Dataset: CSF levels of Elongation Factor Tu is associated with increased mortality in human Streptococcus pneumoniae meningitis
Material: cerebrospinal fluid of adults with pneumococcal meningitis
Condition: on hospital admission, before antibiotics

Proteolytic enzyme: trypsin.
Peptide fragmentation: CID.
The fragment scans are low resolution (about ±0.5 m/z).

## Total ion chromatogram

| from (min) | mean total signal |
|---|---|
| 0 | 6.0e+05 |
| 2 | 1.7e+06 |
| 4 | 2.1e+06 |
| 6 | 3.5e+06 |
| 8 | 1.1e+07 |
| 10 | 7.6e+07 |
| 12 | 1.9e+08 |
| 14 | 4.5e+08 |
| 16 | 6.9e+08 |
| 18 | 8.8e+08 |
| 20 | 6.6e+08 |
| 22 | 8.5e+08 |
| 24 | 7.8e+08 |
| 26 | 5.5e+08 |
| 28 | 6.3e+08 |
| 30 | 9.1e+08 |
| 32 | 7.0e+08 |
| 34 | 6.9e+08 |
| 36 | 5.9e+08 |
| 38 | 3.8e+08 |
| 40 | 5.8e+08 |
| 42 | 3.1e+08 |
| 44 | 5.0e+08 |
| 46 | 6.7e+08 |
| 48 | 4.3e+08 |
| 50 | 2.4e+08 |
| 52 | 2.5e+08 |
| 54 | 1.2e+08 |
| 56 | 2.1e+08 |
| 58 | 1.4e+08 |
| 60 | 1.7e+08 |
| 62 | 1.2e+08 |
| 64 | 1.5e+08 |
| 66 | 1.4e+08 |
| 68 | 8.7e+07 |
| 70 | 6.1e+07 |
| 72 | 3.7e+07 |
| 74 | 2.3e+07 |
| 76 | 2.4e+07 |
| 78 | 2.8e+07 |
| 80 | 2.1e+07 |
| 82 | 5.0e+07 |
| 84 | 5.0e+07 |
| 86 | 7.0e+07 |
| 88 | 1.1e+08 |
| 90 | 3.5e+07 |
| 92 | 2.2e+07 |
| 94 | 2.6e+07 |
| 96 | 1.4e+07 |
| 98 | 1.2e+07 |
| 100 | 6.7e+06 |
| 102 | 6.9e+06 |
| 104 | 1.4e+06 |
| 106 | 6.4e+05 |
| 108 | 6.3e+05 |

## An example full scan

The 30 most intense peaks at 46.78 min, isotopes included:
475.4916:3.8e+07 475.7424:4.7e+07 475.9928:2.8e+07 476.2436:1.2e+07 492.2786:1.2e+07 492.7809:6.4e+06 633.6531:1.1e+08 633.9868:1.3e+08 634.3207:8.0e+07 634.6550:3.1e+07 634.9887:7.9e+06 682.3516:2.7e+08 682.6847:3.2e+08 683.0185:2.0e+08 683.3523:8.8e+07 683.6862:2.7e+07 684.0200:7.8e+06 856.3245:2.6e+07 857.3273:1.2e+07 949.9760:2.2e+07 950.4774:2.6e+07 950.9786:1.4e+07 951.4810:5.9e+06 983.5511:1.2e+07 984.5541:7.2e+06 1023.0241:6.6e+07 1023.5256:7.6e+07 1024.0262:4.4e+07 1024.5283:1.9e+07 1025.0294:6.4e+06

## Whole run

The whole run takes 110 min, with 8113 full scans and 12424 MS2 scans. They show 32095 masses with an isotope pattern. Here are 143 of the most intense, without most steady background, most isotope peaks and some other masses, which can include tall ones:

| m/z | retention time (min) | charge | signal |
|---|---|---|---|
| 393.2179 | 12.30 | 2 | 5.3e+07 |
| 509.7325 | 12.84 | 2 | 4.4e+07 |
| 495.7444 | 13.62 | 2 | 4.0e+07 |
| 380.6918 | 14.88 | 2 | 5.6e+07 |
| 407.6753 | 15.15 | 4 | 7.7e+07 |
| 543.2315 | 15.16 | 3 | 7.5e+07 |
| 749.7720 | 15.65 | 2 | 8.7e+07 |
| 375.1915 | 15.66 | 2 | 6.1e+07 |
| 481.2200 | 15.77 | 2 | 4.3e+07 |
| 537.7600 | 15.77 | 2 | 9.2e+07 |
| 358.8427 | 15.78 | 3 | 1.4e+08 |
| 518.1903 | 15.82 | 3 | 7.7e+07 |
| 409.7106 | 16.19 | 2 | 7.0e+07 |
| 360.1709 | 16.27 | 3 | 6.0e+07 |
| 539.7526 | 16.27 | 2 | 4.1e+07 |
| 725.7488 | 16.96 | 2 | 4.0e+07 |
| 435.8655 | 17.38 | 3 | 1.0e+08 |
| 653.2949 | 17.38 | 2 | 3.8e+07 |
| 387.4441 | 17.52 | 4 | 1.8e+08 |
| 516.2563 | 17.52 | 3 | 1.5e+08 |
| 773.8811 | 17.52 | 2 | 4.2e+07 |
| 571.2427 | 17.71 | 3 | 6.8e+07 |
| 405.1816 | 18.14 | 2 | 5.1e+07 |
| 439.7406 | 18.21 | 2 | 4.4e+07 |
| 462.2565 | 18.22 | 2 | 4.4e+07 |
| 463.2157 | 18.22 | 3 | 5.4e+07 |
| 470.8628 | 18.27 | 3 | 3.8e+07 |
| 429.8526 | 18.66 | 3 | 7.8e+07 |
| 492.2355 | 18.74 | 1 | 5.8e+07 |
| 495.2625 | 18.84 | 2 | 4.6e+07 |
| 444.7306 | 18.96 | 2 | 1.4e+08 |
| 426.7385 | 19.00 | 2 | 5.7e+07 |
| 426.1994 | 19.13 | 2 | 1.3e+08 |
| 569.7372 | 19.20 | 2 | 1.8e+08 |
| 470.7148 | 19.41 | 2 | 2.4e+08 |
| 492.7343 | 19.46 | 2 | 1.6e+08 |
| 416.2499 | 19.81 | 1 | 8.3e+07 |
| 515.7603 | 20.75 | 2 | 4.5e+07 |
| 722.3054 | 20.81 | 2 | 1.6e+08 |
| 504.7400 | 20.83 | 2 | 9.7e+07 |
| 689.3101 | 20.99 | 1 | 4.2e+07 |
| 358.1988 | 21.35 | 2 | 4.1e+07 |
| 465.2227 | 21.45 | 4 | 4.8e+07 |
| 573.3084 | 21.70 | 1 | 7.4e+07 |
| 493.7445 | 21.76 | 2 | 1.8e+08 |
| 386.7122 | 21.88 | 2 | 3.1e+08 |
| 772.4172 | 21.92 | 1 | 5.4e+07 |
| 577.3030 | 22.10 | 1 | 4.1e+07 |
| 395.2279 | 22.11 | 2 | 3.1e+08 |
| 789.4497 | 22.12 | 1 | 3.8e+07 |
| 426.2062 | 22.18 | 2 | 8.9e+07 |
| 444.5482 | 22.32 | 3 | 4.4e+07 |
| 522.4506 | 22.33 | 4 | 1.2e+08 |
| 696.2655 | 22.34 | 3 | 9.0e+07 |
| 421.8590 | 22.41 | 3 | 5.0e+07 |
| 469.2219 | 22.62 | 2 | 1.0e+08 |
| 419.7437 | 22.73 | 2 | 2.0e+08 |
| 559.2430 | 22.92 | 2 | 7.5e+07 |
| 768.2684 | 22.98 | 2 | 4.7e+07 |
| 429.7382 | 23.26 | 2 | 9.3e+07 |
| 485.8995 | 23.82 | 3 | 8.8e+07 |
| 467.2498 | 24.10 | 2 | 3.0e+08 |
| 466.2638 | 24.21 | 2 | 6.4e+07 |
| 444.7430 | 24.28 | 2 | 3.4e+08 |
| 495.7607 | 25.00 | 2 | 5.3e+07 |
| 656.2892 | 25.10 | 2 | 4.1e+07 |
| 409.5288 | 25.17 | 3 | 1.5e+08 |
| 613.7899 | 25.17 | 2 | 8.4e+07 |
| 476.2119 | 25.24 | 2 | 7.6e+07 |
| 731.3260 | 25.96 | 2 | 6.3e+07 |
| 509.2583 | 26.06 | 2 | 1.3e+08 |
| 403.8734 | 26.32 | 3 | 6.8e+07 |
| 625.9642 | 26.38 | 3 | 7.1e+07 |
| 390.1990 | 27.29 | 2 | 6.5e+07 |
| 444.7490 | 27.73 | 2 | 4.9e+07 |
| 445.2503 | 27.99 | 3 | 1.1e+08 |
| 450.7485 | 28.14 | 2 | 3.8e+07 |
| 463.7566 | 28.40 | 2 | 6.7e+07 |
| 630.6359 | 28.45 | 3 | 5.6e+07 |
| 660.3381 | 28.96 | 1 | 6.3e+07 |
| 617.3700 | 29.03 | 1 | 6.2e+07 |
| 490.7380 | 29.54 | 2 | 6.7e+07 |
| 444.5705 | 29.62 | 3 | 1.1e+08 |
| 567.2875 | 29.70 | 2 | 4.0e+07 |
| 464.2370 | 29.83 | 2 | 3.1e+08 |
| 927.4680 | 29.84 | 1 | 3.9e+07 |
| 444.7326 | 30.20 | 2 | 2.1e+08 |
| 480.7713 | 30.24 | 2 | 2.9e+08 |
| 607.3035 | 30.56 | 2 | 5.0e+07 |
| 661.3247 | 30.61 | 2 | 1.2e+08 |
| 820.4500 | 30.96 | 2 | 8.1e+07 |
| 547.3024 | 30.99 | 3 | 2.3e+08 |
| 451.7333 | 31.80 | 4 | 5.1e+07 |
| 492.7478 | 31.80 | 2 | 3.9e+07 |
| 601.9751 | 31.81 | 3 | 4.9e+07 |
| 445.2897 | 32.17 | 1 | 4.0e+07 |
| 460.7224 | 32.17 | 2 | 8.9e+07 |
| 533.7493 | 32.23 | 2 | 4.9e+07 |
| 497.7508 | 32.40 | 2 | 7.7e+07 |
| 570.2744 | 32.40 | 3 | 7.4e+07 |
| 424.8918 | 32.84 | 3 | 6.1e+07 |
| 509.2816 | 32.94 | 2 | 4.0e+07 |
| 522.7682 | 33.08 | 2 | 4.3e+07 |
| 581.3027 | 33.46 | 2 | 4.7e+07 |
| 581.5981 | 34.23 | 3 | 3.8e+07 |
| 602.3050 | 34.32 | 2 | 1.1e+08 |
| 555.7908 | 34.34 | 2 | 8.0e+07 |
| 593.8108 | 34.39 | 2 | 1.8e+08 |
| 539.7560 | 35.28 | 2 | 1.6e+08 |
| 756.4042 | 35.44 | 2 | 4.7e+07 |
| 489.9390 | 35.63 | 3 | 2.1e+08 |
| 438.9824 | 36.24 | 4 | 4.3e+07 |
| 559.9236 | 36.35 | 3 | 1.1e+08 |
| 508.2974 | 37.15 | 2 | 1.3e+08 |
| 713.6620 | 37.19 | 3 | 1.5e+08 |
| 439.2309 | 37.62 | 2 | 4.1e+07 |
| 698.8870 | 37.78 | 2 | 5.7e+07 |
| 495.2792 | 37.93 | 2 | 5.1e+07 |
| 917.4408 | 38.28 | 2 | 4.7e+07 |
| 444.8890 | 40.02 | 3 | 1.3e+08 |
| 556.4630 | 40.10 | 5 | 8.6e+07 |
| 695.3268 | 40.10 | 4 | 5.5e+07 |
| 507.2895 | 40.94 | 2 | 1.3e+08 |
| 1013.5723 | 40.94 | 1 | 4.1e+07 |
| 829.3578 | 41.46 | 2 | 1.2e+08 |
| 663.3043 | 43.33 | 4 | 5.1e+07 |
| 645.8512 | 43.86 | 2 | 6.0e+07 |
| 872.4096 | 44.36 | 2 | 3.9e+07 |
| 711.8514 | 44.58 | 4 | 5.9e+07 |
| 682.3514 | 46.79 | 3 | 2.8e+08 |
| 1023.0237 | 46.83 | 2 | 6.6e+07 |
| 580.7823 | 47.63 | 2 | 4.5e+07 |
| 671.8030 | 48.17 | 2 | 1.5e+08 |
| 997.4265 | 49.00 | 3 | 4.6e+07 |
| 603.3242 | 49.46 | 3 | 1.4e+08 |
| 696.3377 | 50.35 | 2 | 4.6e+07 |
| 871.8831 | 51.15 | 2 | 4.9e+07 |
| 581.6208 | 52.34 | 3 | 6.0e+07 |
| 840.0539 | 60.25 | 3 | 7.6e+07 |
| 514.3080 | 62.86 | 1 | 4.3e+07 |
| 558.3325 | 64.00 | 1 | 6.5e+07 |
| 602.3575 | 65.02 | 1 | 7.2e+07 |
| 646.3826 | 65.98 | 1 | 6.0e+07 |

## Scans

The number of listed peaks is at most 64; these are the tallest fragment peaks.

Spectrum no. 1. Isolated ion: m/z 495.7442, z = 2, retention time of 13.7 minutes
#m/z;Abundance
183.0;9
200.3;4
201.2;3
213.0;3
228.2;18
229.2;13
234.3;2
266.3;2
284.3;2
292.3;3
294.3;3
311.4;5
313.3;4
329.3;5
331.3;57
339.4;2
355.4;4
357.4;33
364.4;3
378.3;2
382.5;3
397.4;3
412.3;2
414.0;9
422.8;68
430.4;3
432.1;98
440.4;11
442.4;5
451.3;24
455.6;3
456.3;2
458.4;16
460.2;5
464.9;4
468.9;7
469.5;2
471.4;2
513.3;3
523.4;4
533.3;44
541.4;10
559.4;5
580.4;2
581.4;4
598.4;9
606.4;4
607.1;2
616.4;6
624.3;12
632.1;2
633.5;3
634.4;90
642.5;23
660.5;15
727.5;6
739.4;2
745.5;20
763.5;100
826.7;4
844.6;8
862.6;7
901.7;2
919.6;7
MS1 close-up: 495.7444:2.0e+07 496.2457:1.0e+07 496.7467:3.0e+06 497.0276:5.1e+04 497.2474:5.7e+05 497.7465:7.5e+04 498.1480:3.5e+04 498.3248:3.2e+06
Annotated peaks:
234.3  y2
331.3  y3
533.3  y5
634.4  y6
763.5  y7
862.6  y8
919.6  y9
228.2  b3
357.4  b4
458.4  b5
559.4  b6
660.5  b7
313.3  y3-H2O
616.4  y6-H2O
745.5  y7-H2O
901.7  y9-H2O
451.3  y9-H2O++
339.4  b4-H2O
440.4  b5-H2O
541.4  b6-H2O
642.5  b7-H2O
739.4  b8-H2O
200.3  a3
329.3  a4
430.4  a5
432.1  y8++ or y4
844.6  b9 or y8-H2O
Top candidate: AGVETTTPSK, 0.99
Protein: Immunoglobulin lambda constant 2 (IGLC2, P0DOY2) (or a close relative)

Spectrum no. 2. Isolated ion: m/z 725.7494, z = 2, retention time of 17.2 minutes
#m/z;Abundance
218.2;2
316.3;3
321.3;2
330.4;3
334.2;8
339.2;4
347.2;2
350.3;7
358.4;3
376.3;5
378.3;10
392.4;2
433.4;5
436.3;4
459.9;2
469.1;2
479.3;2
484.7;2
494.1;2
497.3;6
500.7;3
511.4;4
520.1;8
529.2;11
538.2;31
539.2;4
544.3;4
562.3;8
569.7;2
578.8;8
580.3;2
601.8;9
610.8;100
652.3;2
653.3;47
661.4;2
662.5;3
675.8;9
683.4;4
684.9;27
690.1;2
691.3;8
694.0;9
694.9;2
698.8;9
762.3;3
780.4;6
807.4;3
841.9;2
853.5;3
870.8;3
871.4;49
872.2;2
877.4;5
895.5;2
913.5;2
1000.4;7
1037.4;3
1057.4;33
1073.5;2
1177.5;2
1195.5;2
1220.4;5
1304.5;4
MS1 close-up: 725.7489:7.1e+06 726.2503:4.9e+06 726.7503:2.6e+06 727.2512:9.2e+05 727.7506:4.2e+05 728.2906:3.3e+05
Annotated peaks:
218.2  y2
378.3  y3
538.2  y4
653.3  y5
871.4  y7
436.3  y7++
1000.4  y8
500.7  y8++
1057.4  y9
529.2  y9++
610.8  y10++
661.4  y11++
580.3  b5
913.5  b8
1073.5  b9
853.5  y7-H2O
601.8  y10-H2O++
376.3  b3-H2O
562.3  b5-H2O
780.4  b7-H2O
895.5  b8-H2O
539.2  y4 iso1
Top candidate: ETYGEM[Oxidation]ADC[Carbamidomethyl]C[Carbamidomethyl]AK, 0.99
Protein: Albumin (ALB, P02768)

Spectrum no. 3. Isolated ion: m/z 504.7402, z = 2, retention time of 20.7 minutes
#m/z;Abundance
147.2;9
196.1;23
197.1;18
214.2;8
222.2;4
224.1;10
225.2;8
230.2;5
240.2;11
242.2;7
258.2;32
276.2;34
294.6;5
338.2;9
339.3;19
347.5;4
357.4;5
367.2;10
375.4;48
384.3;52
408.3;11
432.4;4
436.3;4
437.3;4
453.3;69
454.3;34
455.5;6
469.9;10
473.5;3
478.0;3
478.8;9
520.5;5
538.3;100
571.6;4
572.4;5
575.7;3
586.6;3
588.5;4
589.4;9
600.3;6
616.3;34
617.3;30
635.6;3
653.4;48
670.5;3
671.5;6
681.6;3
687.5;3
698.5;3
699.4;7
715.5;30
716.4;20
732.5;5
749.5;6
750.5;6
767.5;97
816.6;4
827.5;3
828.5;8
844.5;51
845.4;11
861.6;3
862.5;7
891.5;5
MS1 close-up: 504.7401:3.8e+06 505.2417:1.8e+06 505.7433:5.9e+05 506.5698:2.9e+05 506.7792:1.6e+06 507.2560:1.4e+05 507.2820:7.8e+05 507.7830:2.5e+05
Annotated peaks:
147.2  y1
276.2  y2
375.4  y3
538.3  y4
653.4  y5
767.5  y6
384.3  y6++
242.2  b2
520.5  y4-H2O
749.5  y6-H2O
224.1  b2-H2O
338.2  b3-H2O
339.3  b3-NH3
453.3  b4-H2O
616.3  b5-H2O
715.5  b6-H2O
844.5  b7-H2O
214.2  a2
845.4  b7-H2O iso1
Top candidate: QINDYVEK, 0.99
Protein: Alpha-1-antitrypsin (SERPINA1, P01009)

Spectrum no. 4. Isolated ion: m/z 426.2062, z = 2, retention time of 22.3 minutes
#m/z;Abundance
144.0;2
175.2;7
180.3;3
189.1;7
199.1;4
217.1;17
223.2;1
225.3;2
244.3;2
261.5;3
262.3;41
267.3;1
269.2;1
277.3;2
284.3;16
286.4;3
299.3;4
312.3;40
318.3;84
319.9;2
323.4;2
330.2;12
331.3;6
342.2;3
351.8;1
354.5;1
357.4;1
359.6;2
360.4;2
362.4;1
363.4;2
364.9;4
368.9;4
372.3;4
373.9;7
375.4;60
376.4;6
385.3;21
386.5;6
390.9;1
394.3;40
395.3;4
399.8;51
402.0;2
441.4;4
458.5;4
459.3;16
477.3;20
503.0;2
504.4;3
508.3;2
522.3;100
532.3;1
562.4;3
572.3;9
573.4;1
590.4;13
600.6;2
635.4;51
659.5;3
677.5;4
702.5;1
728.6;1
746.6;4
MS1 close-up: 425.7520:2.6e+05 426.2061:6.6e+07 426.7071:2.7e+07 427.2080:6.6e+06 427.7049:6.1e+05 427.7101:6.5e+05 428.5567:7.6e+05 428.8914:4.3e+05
Annotated peaks:
175.2  y1
262.3  y2
375.4  y3
522.3  y4
635.4  y5
318.3  y5++
368.9  y6++
217.1  b2
330.2  b3
477.3  b4
590.4  b5
677.5  b6
504.4  y4-H2O
199.1  b2-H2O
312.3  b3-H2O
459.3  b4-H2O
572.3  b5-H2O
659.5  b6-H2O
189.1  a2
562.4  a5
376.4  y3 iso1
573.4  b5-H2O iso1
Top candidate: DTLM[Oxidation]ISR, 0.99
Protein: Immunoglobulin gamma-1 heavy chain (P0DOX5) (or a close relative)

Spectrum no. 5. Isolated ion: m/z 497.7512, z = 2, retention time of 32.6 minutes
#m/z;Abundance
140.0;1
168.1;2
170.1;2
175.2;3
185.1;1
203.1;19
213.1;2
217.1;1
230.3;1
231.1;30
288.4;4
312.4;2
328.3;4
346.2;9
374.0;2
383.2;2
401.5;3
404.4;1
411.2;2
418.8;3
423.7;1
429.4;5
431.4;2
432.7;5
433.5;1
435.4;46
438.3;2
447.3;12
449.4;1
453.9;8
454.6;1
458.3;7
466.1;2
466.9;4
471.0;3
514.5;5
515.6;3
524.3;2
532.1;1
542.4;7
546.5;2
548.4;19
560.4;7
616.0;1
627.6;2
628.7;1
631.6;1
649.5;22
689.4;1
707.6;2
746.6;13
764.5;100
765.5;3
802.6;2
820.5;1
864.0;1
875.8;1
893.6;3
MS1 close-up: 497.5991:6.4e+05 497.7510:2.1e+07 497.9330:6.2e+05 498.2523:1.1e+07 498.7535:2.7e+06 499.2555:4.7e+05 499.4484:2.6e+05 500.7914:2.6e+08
Annotated peaks:
175.2  y1
288.4  y2
435.4  y3
548.4  y4
649.5  y5
764.5  y6
893.6  y7
231.1  b2
346.2  b3
560.4  b5
746.6  y6-H2O
213.1  b2-H2O
328.3  b3-H2O
429.4  b4-H2O
542.4  b5-H2O
802.6  b7-H2O
203.1  a2
447.3  b4 or y7++
765.5  y6 iso1
Top candidate: TEDTIFLR, 0.99
Protein: Alpha-1-acid glycoprotein 1 (ORM1, P02763) (or a close relative)

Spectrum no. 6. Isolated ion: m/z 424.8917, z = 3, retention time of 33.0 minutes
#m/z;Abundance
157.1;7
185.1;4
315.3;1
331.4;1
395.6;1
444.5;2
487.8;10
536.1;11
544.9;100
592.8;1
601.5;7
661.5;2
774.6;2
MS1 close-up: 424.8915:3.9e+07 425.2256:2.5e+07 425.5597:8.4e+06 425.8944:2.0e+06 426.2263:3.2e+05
Annotated peaks:
661.5  y5
774.6  y6
487.8  y8++
544.9  y9++
601.5  y10++
185.1  b2
536.1  y9-H2O++
157.1  a2
Top candidate: ALNSIIDVYHK, 0.99
Protein: Protein S100-A8 (S100A8, P05109)

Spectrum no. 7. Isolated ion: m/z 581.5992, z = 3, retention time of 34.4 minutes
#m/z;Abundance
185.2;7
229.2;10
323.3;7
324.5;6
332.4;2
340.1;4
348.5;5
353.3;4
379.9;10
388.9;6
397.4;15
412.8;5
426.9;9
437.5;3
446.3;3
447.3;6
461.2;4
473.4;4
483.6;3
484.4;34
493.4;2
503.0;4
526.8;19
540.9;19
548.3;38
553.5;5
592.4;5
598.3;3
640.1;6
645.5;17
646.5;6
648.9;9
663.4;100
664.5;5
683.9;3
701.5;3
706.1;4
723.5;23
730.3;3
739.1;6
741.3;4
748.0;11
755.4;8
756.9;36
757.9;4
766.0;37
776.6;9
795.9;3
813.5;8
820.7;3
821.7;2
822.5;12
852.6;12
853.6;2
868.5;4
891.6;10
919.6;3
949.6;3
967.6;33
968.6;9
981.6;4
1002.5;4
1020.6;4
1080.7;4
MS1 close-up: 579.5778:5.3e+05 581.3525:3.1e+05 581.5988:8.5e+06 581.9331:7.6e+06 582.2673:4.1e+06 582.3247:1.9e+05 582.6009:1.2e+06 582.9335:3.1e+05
Annotated peaks:
447.3  y4
548.3  y5
663.4  y6
776.6  y7
388.9  y7++
891.6  y8
446.3  y8++
1020.6  y9
701.5  y12++
766.0  y13++
822.5  y14++
592.4  b5
723.5  b6
852.6  b7
426.9  b7++
967.6  b8
484.4  b8++
1080.7  b9
540.9  b9++
648.9  b11++
645.5  y6-H2O
379.9  y7-H2O++
1002.5  y9-H2O
756.9  y13-H2O++
185.2  a2
646.5  y6-H2O iso1
664.5  y6 iso1
853.6  b7 iso1
968.6  b8 iso1
Top candidate: VIEHIMEDLDTNADK, 0.99
Protein: Protein S100-A9 (S100A9, P06702)

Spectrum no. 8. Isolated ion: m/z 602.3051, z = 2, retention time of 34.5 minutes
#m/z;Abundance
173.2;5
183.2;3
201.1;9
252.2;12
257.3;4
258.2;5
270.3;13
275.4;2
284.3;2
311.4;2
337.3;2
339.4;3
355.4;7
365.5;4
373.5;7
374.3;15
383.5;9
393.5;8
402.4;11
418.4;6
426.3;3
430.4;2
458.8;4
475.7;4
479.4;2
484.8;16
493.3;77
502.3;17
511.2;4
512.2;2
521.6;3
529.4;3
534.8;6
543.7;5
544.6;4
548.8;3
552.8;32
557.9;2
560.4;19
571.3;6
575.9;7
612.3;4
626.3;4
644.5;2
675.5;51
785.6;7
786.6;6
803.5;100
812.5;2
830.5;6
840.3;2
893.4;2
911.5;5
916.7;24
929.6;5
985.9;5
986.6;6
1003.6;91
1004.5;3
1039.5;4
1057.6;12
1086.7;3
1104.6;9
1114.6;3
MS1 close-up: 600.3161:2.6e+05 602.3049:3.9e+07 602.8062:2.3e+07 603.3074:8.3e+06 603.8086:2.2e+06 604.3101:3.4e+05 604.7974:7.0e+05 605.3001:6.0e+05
Annotated peaks:
275.4  y2
374.3  y3
560.4  y4
675.5  y5
803.5  y6
402.4  y6++
916.7  y7
458.8  y7++
1003.6  y8
502.3  y8++
1104.6  y9
552.8  y9++
201.1  b2
529.4  b5
644.5  b6
830.5  b7
929.6  b8
1057.6  b9
257.3  y2-H2O
258.2  y2-NH3
986.6  y8-NH3
493.3  y8-H2O++
1086.7  y9-H2O
183.2  b2-H2O
270.3  b3-H2O
383.5  b4-H2O
626.3  b6-H2O
812.5  b7-H2O
911.5  b8-H2O
1039.5  b9-H2O
173.2  a2
1004.5  y8 iso1
Top candidate: VTSIQDWVQK, 0.99
Protein: Haptoglobin (HP, P00738)

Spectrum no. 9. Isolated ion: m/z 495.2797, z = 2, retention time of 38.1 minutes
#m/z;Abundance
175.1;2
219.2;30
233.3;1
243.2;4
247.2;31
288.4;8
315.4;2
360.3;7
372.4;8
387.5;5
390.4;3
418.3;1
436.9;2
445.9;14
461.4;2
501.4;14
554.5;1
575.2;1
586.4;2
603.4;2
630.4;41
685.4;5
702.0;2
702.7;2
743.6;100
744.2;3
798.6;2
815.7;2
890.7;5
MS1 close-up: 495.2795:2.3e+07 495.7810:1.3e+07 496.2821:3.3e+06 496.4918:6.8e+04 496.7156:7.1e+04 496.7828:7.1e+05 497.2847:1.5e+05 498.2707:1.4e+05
Annotated peaks:
175.1  y1
288.4  y2
387.5  y3
501.4  y4
630.4  y5
743.6  y6
372.4  y6++
890.7  y7
445.9  y7++
247.2  b2
360.3  b3
603.4  b5
702.7  b6
815.7  b7
685.4  b6-NH3
798.6  b7-NH3
219.2  a2
461.4  a4
Top candidate: VFLENVIR, 0.99
Protein: Histone H4 (H4C1, P62805)

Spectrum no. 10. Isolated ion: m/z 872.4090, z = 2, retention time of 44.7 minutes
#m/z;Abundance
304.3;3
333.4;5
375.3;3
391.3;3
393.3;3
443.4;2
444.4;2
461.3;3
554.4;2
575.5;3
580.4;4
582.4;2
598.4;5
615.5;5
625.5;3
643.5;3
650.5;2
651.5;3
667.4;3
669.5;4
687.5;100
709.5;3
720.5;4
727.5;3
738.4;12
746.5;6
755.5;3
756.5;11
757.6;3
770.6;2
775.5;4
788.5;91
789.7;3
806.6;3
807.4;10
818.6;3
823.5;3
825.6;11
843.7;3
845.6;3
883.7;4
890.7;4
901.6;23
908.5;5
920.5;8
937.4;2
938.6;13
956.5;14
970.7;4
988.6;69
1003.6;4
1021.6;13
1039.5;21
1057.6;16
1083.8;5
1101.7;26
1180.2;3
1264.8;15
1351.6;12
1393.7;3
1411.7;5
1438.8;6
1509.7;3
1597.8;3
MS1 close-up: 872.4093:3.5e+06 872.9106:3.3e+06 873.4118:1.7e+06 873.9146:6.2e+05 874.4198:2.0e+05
Annotated peaks:
333.4  y2
461.3  y3
687.5  y5
788.5  y6
901.6  y7
988.6  y8
1101.7  y9
1264.8  y10
1351.6  y11
1438.8  y12
755.5  y13++
393.3  b4
643.5  b6
756.5  b7
956.5  b9
1057.6  b10
1411.7  b13
1597.8  b14
443.4  y3-H2O
669.5  y5-H2O
770.6  y6-H2O
883.7  y7-H2O
970.7  y8-H2O
1083.8  y9-H2O
375.3  b4-H2O
738.4  b7-H2O
938.6  b9-H2O
1039.5  b10-H2O
615.5  a6
757.6  b7 iso1
Top candidate: YAASSYLSLTPEQWK, 0.99
Protein: Immunoglobulin lambda-1 light chain (P0DOX8) (or a close relative)

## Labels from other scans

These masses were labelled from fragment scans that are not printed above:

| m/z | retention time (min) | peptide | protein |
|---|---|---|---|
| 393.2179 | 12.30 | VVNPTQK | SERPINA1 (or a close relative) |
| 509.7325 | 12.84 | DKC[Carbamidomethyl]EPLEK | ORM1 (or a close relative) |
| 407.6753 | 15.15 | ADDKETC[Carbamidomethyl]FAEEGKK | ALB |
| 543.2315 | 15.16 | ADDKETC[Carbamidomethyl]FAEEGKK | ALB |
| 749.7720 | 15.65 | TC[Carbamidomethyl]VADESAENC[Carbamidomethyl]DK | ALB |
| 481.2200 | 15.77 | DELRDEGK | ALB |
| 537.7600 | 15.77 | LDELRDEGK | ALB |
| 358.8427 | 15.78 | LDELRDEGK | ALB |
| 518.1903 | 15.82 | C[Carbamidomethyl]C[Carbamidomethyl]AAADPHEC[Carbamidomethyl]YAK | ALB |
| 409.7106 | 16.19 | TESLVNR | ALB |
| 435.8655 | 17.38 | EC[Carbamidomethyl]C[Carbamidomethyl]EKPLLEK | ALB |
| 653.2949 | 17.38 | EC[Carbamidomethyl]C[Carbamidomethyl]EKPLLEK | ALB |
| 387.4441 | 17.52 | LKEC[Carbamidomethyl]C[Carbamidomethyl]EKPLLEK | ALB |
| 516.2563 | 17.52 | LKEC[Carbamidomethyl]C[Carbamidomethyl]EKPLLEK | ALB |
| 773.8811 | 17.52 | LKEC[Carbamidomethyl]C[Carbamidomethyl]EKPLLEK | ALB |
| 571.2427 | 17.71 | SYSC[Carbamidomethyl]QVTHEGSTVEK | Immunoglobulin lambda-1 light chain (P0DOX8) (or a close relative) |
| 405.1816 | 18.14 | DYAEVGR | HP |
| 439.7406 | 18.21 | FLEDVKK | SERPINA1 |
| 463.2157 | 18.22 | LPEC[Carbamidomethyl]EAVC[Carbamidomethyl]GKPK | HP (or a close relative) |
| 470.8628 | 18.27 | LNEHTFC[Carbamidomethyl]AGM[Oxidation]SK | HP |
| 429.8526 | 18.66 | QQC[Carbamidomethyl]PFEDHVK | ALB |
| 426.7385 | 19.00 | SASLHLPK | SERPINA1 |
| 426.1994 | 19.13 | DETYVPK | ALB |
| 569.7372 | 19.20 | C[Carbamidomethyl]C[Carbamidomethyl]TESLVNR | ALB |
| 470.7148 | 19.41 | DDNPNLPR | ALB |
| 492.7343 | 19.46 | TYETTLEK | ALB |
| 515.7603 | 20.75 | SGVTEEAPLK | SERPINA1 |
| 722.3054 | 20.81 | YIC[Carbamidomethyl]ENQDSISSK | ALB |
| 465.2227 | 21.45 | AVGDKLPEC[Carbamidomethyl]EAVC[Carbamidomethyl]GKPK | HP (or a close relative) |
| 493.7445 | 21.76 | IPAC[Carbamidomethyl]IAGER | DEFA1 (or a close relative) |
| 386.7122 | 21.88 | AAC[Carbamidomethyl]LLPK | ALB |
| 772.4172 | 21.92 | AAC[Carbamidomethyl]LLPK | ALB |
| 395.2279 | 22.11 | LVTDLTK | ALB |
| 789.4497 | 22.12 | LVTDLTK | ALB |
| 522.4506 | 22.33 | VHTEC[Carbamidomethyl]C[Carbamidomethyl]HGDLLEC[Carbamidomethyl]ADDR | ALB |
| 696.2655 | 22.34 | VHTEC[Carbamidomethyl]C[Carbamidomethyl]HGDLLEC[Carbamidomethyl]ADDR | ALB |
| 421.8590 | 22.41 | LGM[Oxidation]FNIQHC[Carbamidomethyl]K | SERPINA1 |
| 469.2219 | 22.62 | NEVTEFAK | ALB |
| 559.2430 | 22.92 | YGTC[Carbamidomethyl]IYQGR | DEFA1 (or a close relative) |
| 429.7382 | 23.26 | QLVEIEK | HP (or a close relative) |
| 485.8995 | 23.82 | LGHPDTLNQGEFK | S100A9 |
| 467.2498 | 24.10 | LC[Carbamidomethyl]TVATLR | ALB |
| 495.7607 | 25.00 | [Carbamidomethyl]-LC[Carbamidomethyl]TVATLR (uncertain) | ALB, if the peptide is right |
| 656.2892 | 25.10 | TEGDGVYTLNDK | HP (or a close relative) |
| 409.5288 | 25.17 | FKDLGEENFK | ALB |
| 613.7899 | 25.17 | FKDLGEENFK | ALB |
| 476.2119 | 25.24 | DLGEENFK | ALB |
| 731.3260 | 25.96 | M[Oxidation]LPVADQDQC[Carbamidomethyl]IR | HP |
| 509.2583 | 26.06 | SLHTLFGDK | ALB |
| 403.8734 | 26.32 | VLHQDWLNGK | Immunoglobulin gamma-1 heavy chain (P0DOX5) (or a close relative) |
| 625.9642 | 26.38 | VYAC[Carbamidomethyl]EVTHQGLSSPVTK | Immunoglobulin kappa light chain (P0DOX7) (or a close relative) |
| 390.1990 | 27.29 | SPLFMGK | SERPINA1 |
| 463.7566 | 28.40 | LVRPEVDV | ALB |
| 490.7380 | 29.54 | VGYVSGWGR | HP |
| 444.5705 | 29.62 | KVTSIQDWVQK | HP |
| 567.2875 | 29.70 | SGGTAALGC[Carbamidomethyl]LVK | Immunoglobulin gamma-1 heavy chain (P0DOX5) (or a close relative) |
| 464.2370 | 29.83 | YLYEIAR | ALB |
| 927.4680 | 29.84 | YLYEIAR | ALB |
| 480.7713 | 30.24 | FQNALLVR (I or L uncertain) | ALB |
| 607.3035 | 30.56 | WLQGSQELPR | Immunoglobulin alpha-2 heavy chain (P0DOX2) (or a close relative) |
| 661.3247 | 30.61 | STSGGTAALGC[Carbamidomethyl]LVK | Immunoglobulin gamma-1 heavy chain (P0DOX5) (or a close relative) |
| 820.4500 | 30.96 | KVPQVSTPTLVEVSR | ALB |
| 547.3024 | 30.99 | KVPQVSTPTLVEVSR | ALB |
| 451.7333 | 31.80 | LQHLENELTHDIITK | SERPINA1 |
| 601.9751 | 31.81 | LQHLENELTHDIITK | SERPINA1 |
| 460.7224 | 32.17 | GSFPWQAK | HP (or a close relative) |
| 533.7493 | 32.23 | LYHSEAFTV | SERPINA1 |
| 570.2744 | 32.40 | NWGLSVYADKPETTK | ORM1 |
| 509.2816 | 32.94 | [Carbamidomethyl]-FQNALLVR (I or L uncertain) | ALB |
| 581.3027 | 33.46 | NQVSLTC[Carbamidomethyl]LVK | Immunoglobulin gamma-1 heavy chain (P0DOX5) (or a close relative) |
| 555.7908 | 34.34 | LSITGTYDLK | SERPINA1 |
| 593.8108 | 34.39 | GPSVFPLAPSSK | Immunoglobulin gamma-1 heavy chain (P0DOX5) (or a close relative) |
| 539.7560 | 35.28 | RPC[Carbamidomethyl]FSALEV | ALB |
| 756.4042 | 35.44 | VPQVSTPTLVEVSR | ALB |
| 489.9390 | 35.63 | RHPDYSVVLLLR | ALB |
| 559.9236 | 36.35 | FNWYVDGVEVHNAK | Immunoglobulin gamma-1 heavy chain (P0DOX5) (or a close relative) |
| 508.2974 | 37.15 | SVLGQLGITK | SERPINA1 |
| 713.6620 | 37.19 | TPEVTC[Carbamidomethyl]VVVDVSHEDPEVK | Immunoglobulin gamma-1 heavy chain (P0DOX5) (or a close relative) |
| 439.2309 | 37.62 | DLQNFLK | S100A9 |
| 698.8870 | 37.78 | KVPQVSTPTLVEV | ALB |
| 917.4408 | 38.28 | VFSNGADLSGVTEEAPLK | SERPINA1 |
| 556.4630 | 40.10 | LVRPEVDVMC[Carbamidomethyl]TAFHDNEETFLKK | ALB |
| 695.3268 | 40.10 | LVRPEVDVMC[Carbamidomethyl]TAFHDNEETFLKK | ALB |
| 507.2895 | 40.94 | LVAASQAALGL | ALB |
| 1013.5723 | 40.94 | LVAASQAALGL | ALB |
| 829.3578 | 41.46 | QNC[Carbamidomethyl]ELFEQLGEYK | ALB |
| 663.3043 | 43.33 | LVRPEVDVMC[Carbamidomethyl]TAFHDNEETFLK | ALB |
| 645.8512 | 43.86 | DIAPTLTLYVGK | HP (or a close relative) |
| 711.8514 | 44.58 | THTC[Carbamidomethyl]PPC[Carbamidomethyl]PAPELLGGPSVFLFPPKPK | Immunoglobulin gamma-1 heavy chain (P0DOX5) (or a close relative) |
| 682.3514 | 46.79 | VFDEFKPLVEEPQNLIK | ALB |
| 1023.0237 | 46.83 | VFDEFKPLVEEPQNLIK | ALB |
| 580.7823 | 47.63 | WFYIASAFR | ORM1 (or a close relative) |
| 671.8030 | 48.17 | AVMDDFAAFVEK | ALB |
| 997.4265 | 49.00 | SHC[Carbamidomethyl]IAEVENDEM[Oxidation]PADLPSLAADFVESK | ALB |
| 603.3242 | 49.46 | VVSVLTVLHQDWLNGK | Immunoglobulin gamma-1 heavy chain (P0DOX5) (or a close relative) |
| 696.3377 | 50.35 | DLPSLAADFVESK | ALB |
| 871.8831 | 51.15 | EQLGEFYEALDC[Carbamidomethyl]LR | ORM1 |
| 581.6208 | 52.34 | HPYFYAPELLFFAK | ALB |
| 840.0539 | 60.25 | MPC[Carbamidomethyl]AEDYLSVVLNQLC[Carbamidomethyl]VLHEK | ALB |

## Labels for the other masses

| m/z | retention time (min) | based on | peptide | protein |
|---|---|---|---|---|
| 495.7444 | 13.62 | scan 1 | AGVETTTPSK | IGLC2 (or a close relative) |
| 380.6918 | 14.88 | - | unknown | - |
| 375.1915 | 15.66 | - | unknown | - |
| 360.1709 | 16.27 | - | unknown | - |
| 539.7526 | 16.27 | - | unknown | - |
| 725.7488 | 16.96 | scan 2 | ETYGEM[Oxidation]ADC[Carbamidomethyl]C[Carbamidomethyl]AK | ALB |
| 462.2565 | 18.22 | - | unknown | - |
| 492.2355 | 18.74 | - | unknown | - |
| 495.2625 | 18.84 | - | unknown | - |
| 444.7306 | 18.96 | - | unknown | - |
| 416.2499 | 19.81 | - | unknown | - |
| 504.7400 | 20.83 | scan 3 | QINDYVEK | SERPINA1 |
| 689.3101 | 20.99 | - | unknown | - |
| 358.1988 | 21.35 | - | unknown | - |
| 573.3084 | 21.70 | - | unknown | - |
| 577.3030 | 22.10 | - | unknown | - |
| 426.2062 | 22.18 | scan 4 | DTLM[Oxidation]ISR | Immunoglobulin gamma-1 heavy chain (P0DOX5) (or a close relative) |
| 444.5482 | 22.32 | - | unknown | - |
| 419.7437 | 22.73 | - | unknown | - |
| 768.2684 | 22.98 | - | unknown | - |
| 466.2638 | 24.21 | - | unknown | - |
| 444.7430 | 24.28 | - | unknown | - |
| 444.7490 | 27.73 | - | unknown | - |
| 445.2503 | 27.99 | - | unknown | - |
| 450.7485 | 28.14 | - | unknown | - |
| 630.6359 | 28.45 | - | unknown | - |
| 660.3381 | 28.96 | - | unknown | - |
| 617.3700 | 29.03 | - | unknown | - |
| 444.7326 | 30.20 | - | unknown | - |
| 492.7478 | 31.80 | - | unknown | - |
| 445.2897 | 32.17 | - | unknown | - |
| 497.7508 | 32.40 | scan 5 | TEDTIFLR | ORM1 (or a close relative) |
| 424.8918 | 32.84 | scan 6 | ALNSIIDVYHK | S100A8 |
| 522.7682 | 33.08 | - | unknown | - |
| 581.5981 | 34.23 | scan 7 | VIEHIMEDLDTNADK | S100A9 |
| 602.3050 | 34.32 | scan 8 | VTSIQDWVQK | HP |
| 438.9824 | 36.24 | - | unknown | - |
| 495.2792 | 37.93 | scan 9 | VFLENVIR | H4C1 |
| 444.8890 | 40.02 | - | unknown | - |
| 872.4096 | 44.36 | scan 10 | YAASSYLSLTPEQWK | Immunoglobulin lambda-1 light chain (P0DOX8) (or a close relative) |
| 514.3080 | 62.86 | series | probably a PEG-type polymer or detergent, in a series with steps of C2H4O | - |
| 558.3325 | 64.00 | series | probably a PEG-type polymer or detergent, in a series with steps of C2H4O | - |
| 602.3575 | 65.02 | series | probably a PEG-type polymer or detergent, in a series with steps of C2H4O | - |
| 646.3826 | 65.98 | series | probably a PEG-type polymer or detergent, in a series with steps of C2H4O | - |

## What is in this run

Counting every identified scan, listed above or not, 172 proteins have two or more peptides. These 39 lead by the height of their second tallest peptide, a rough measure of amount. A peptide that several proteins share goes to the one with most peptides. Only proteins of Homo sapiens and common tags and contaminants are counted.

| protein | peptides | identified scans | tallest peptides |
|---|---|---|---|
| Albumin (ALB, P02768) | 173 | 992 | 3.1e+08 3.1e+08 3.1e+08 |
| Immunoglobulin gamma-1 heavy chain (P0DOX5) | 45 | 212 | 1.8e+08 1.5e+08 1.4e+08 |
| Haptoglobin (HP, P00738) | 60 | 188 | 1.1e+08 1.1e+08 9.3e+07 |
| Alpha-1-antitrypsin (SERPINA1, P01009) | 76 | 234 | 1.3e+08 9.7e+07 8.0e+07 |
| Neutrophil defensin 1 (DEFA1, P59665) | 7 | 16 | 1.8e+08 7.5e+07 3.9e+06 |
| Alpha-1-acid glycoprotein 1 (ORM1, P02763) | 17 | 54 | 7.7e+07 7.4e+07 4.9e+07 |
| Protein S100-A9 (S100A9, P06702) | 10 | 52 | 8.8e+07 6.2e+07 4.1e+07 |
| Protein S100-A8 (S100A8, P05109) | 12 | 32 | 6.1e+07 6.0e+07 5.6e+07 |
| Immunoglobulin lambda-1 light chain (P0DOX8) (or a close relative) | 16 | 49 | 6.8e+07 3.9e+07 1.9e+07 |
| Histone H4 (H4C1, P62805) | 14 | 37 | 5.1e+07 3.7e+07 2.9e+07 |
| Immunoglobulin kappa light chain (P0DOX7) | 21 | 95 | 7.1e+07 2.8e+07 2.7e+07 |
| Immunoglobulin alpha-2 heavy chain (P0DOX2) | 14 | 27 | 5.0e+07 2.6e+07 1.6e+07 |
| Neutrophil elastase (ELANE, P08246) | 14 | 24 | 2.7e+07 2.6e+07 4.1e+06 |
| Actin, cytoplasmic 2 (ACTG1, P63261) | 32 | 49 | 2.5e+07 2.5e+07 2.1e+07 |
| Immunoglobulin heavy constant gamma 3 (IGHG3, P01860) | 10 | 33 | 3.0e+07 2.5e+07 1.7e+07 |
| Fibrinogen beta chain (FGB, P02675) | 37 | 80 | 3.4e+07 2.4e+07 1.9e+07 |
| Histone H3.3 (H3-3A, P84243) (or a close relative) | 3 | 5 | 3.4e+07 2.3e+07 5.3e+06 |
| Fibrinogen gamma chain (FGG, P02679) | 39 | 79 | 2.1e+07 2.1e+07 2.1e+07 |
| Serotransferrin (TF, P02787) | 60 | 145 | 2.8e+07 2.0e+07 1.9e+07 |
| Complement C3 (C3, P01024) | 114 | 195 | 1.9e+07 1.8e+07 1.8e+07 |
| Immunoglobulin heavy constant alpha 1 (IGHA1, P01876) | 10 | 33 | 2.2e+07 1.8e+07 1.6e+07 |
| Histone H2B type 3-B (H2BC26, Q8N257) (or a close relative) | 10 | 19 | 4.7e+07 1.8e+07 9.7e+06 |
| Apolipoprotein A-I (APOA1, P02647) | 25 | 44 | 1.8e+07 1.6e+07 1.4e+07 |
| Fibrinogen alpha chain (FGA, P02671) | 33 | 63 | 2.0e+07 1.5e+07 1.1e+07 |
| Hemopexin (HPX, P02790) | 27 | 60 | 1.6e+07 1.3e+07 1.1e+07 |
| Vitamin D-binding protein (GC, P02774) | 26 | 54 | 1.6e+07 1.3e+07 1.0e+07 |
| Lactotransferrin (LTF, P02788) | 49 | 84 | 1.5e+07 1.1e+07 1.0e+07 |
| Immunoglobulin kappa variable 3-20 (IGKV3-20, P01619) | 5 | 10 | 1.2e+07 1.1e+07 6.7e+06 |
| Alpha-2-macroglobulin (A2M, P01023) | 60 | 108 | 1.0e+07 9.0e+06 8.1e+06 |
| Alpha-1-acid glycoprotein 2 (ORM2, P19652) | 9 | 21 | 3.5e+07 9.0e+06 4.7e+06 |
| Apolipoprotein D (APOD, P05090) | 7 | 11 | 1.1e+07 8.8e+06 7.2e+06 |
| Histone H2A type 2-A (H2AC18, Q6FI13) (or a close relative) | 10 | 14 | 5.9e+07 8.6e+06 4.7e+06 |
| Immunoglobulin lambda constant 2 (IGLC2, P0DOY2) (or a close relative) | 2 | 18 | 4.0e+07 8.3e+06 |
| Myeloperoxidase (MPO, P05164) | 29 | 45 | 1.0e+07 7.8e+06 7.0e+06 |
| Beta-2-microglobulin (B2M, P61769) | 4 | 7 | 1.0e+07 7.4e+06 1.9e+06 |
| Thymosin beta-4 (TMSB4X, P62328) | 3 | 7 | 9.4e+06 6.8e+06 9.1e+05 |
| Lysozyme C (LYZ, P61626) | 12 | 15 | 7.6e+06 6.0e+06 4.3e+06 |
| Prostaglandin-H2 D-isomerase (PTGDS, P41222) | 8 | 17 | 1.1e+07 5.8e+06 5.3e+06 |
| Leucine-rich alpha-2-glycoprotein (LRG1, P02750) | 18 | 22 | 5.7e+06 5.4e+06 3.7e+06 |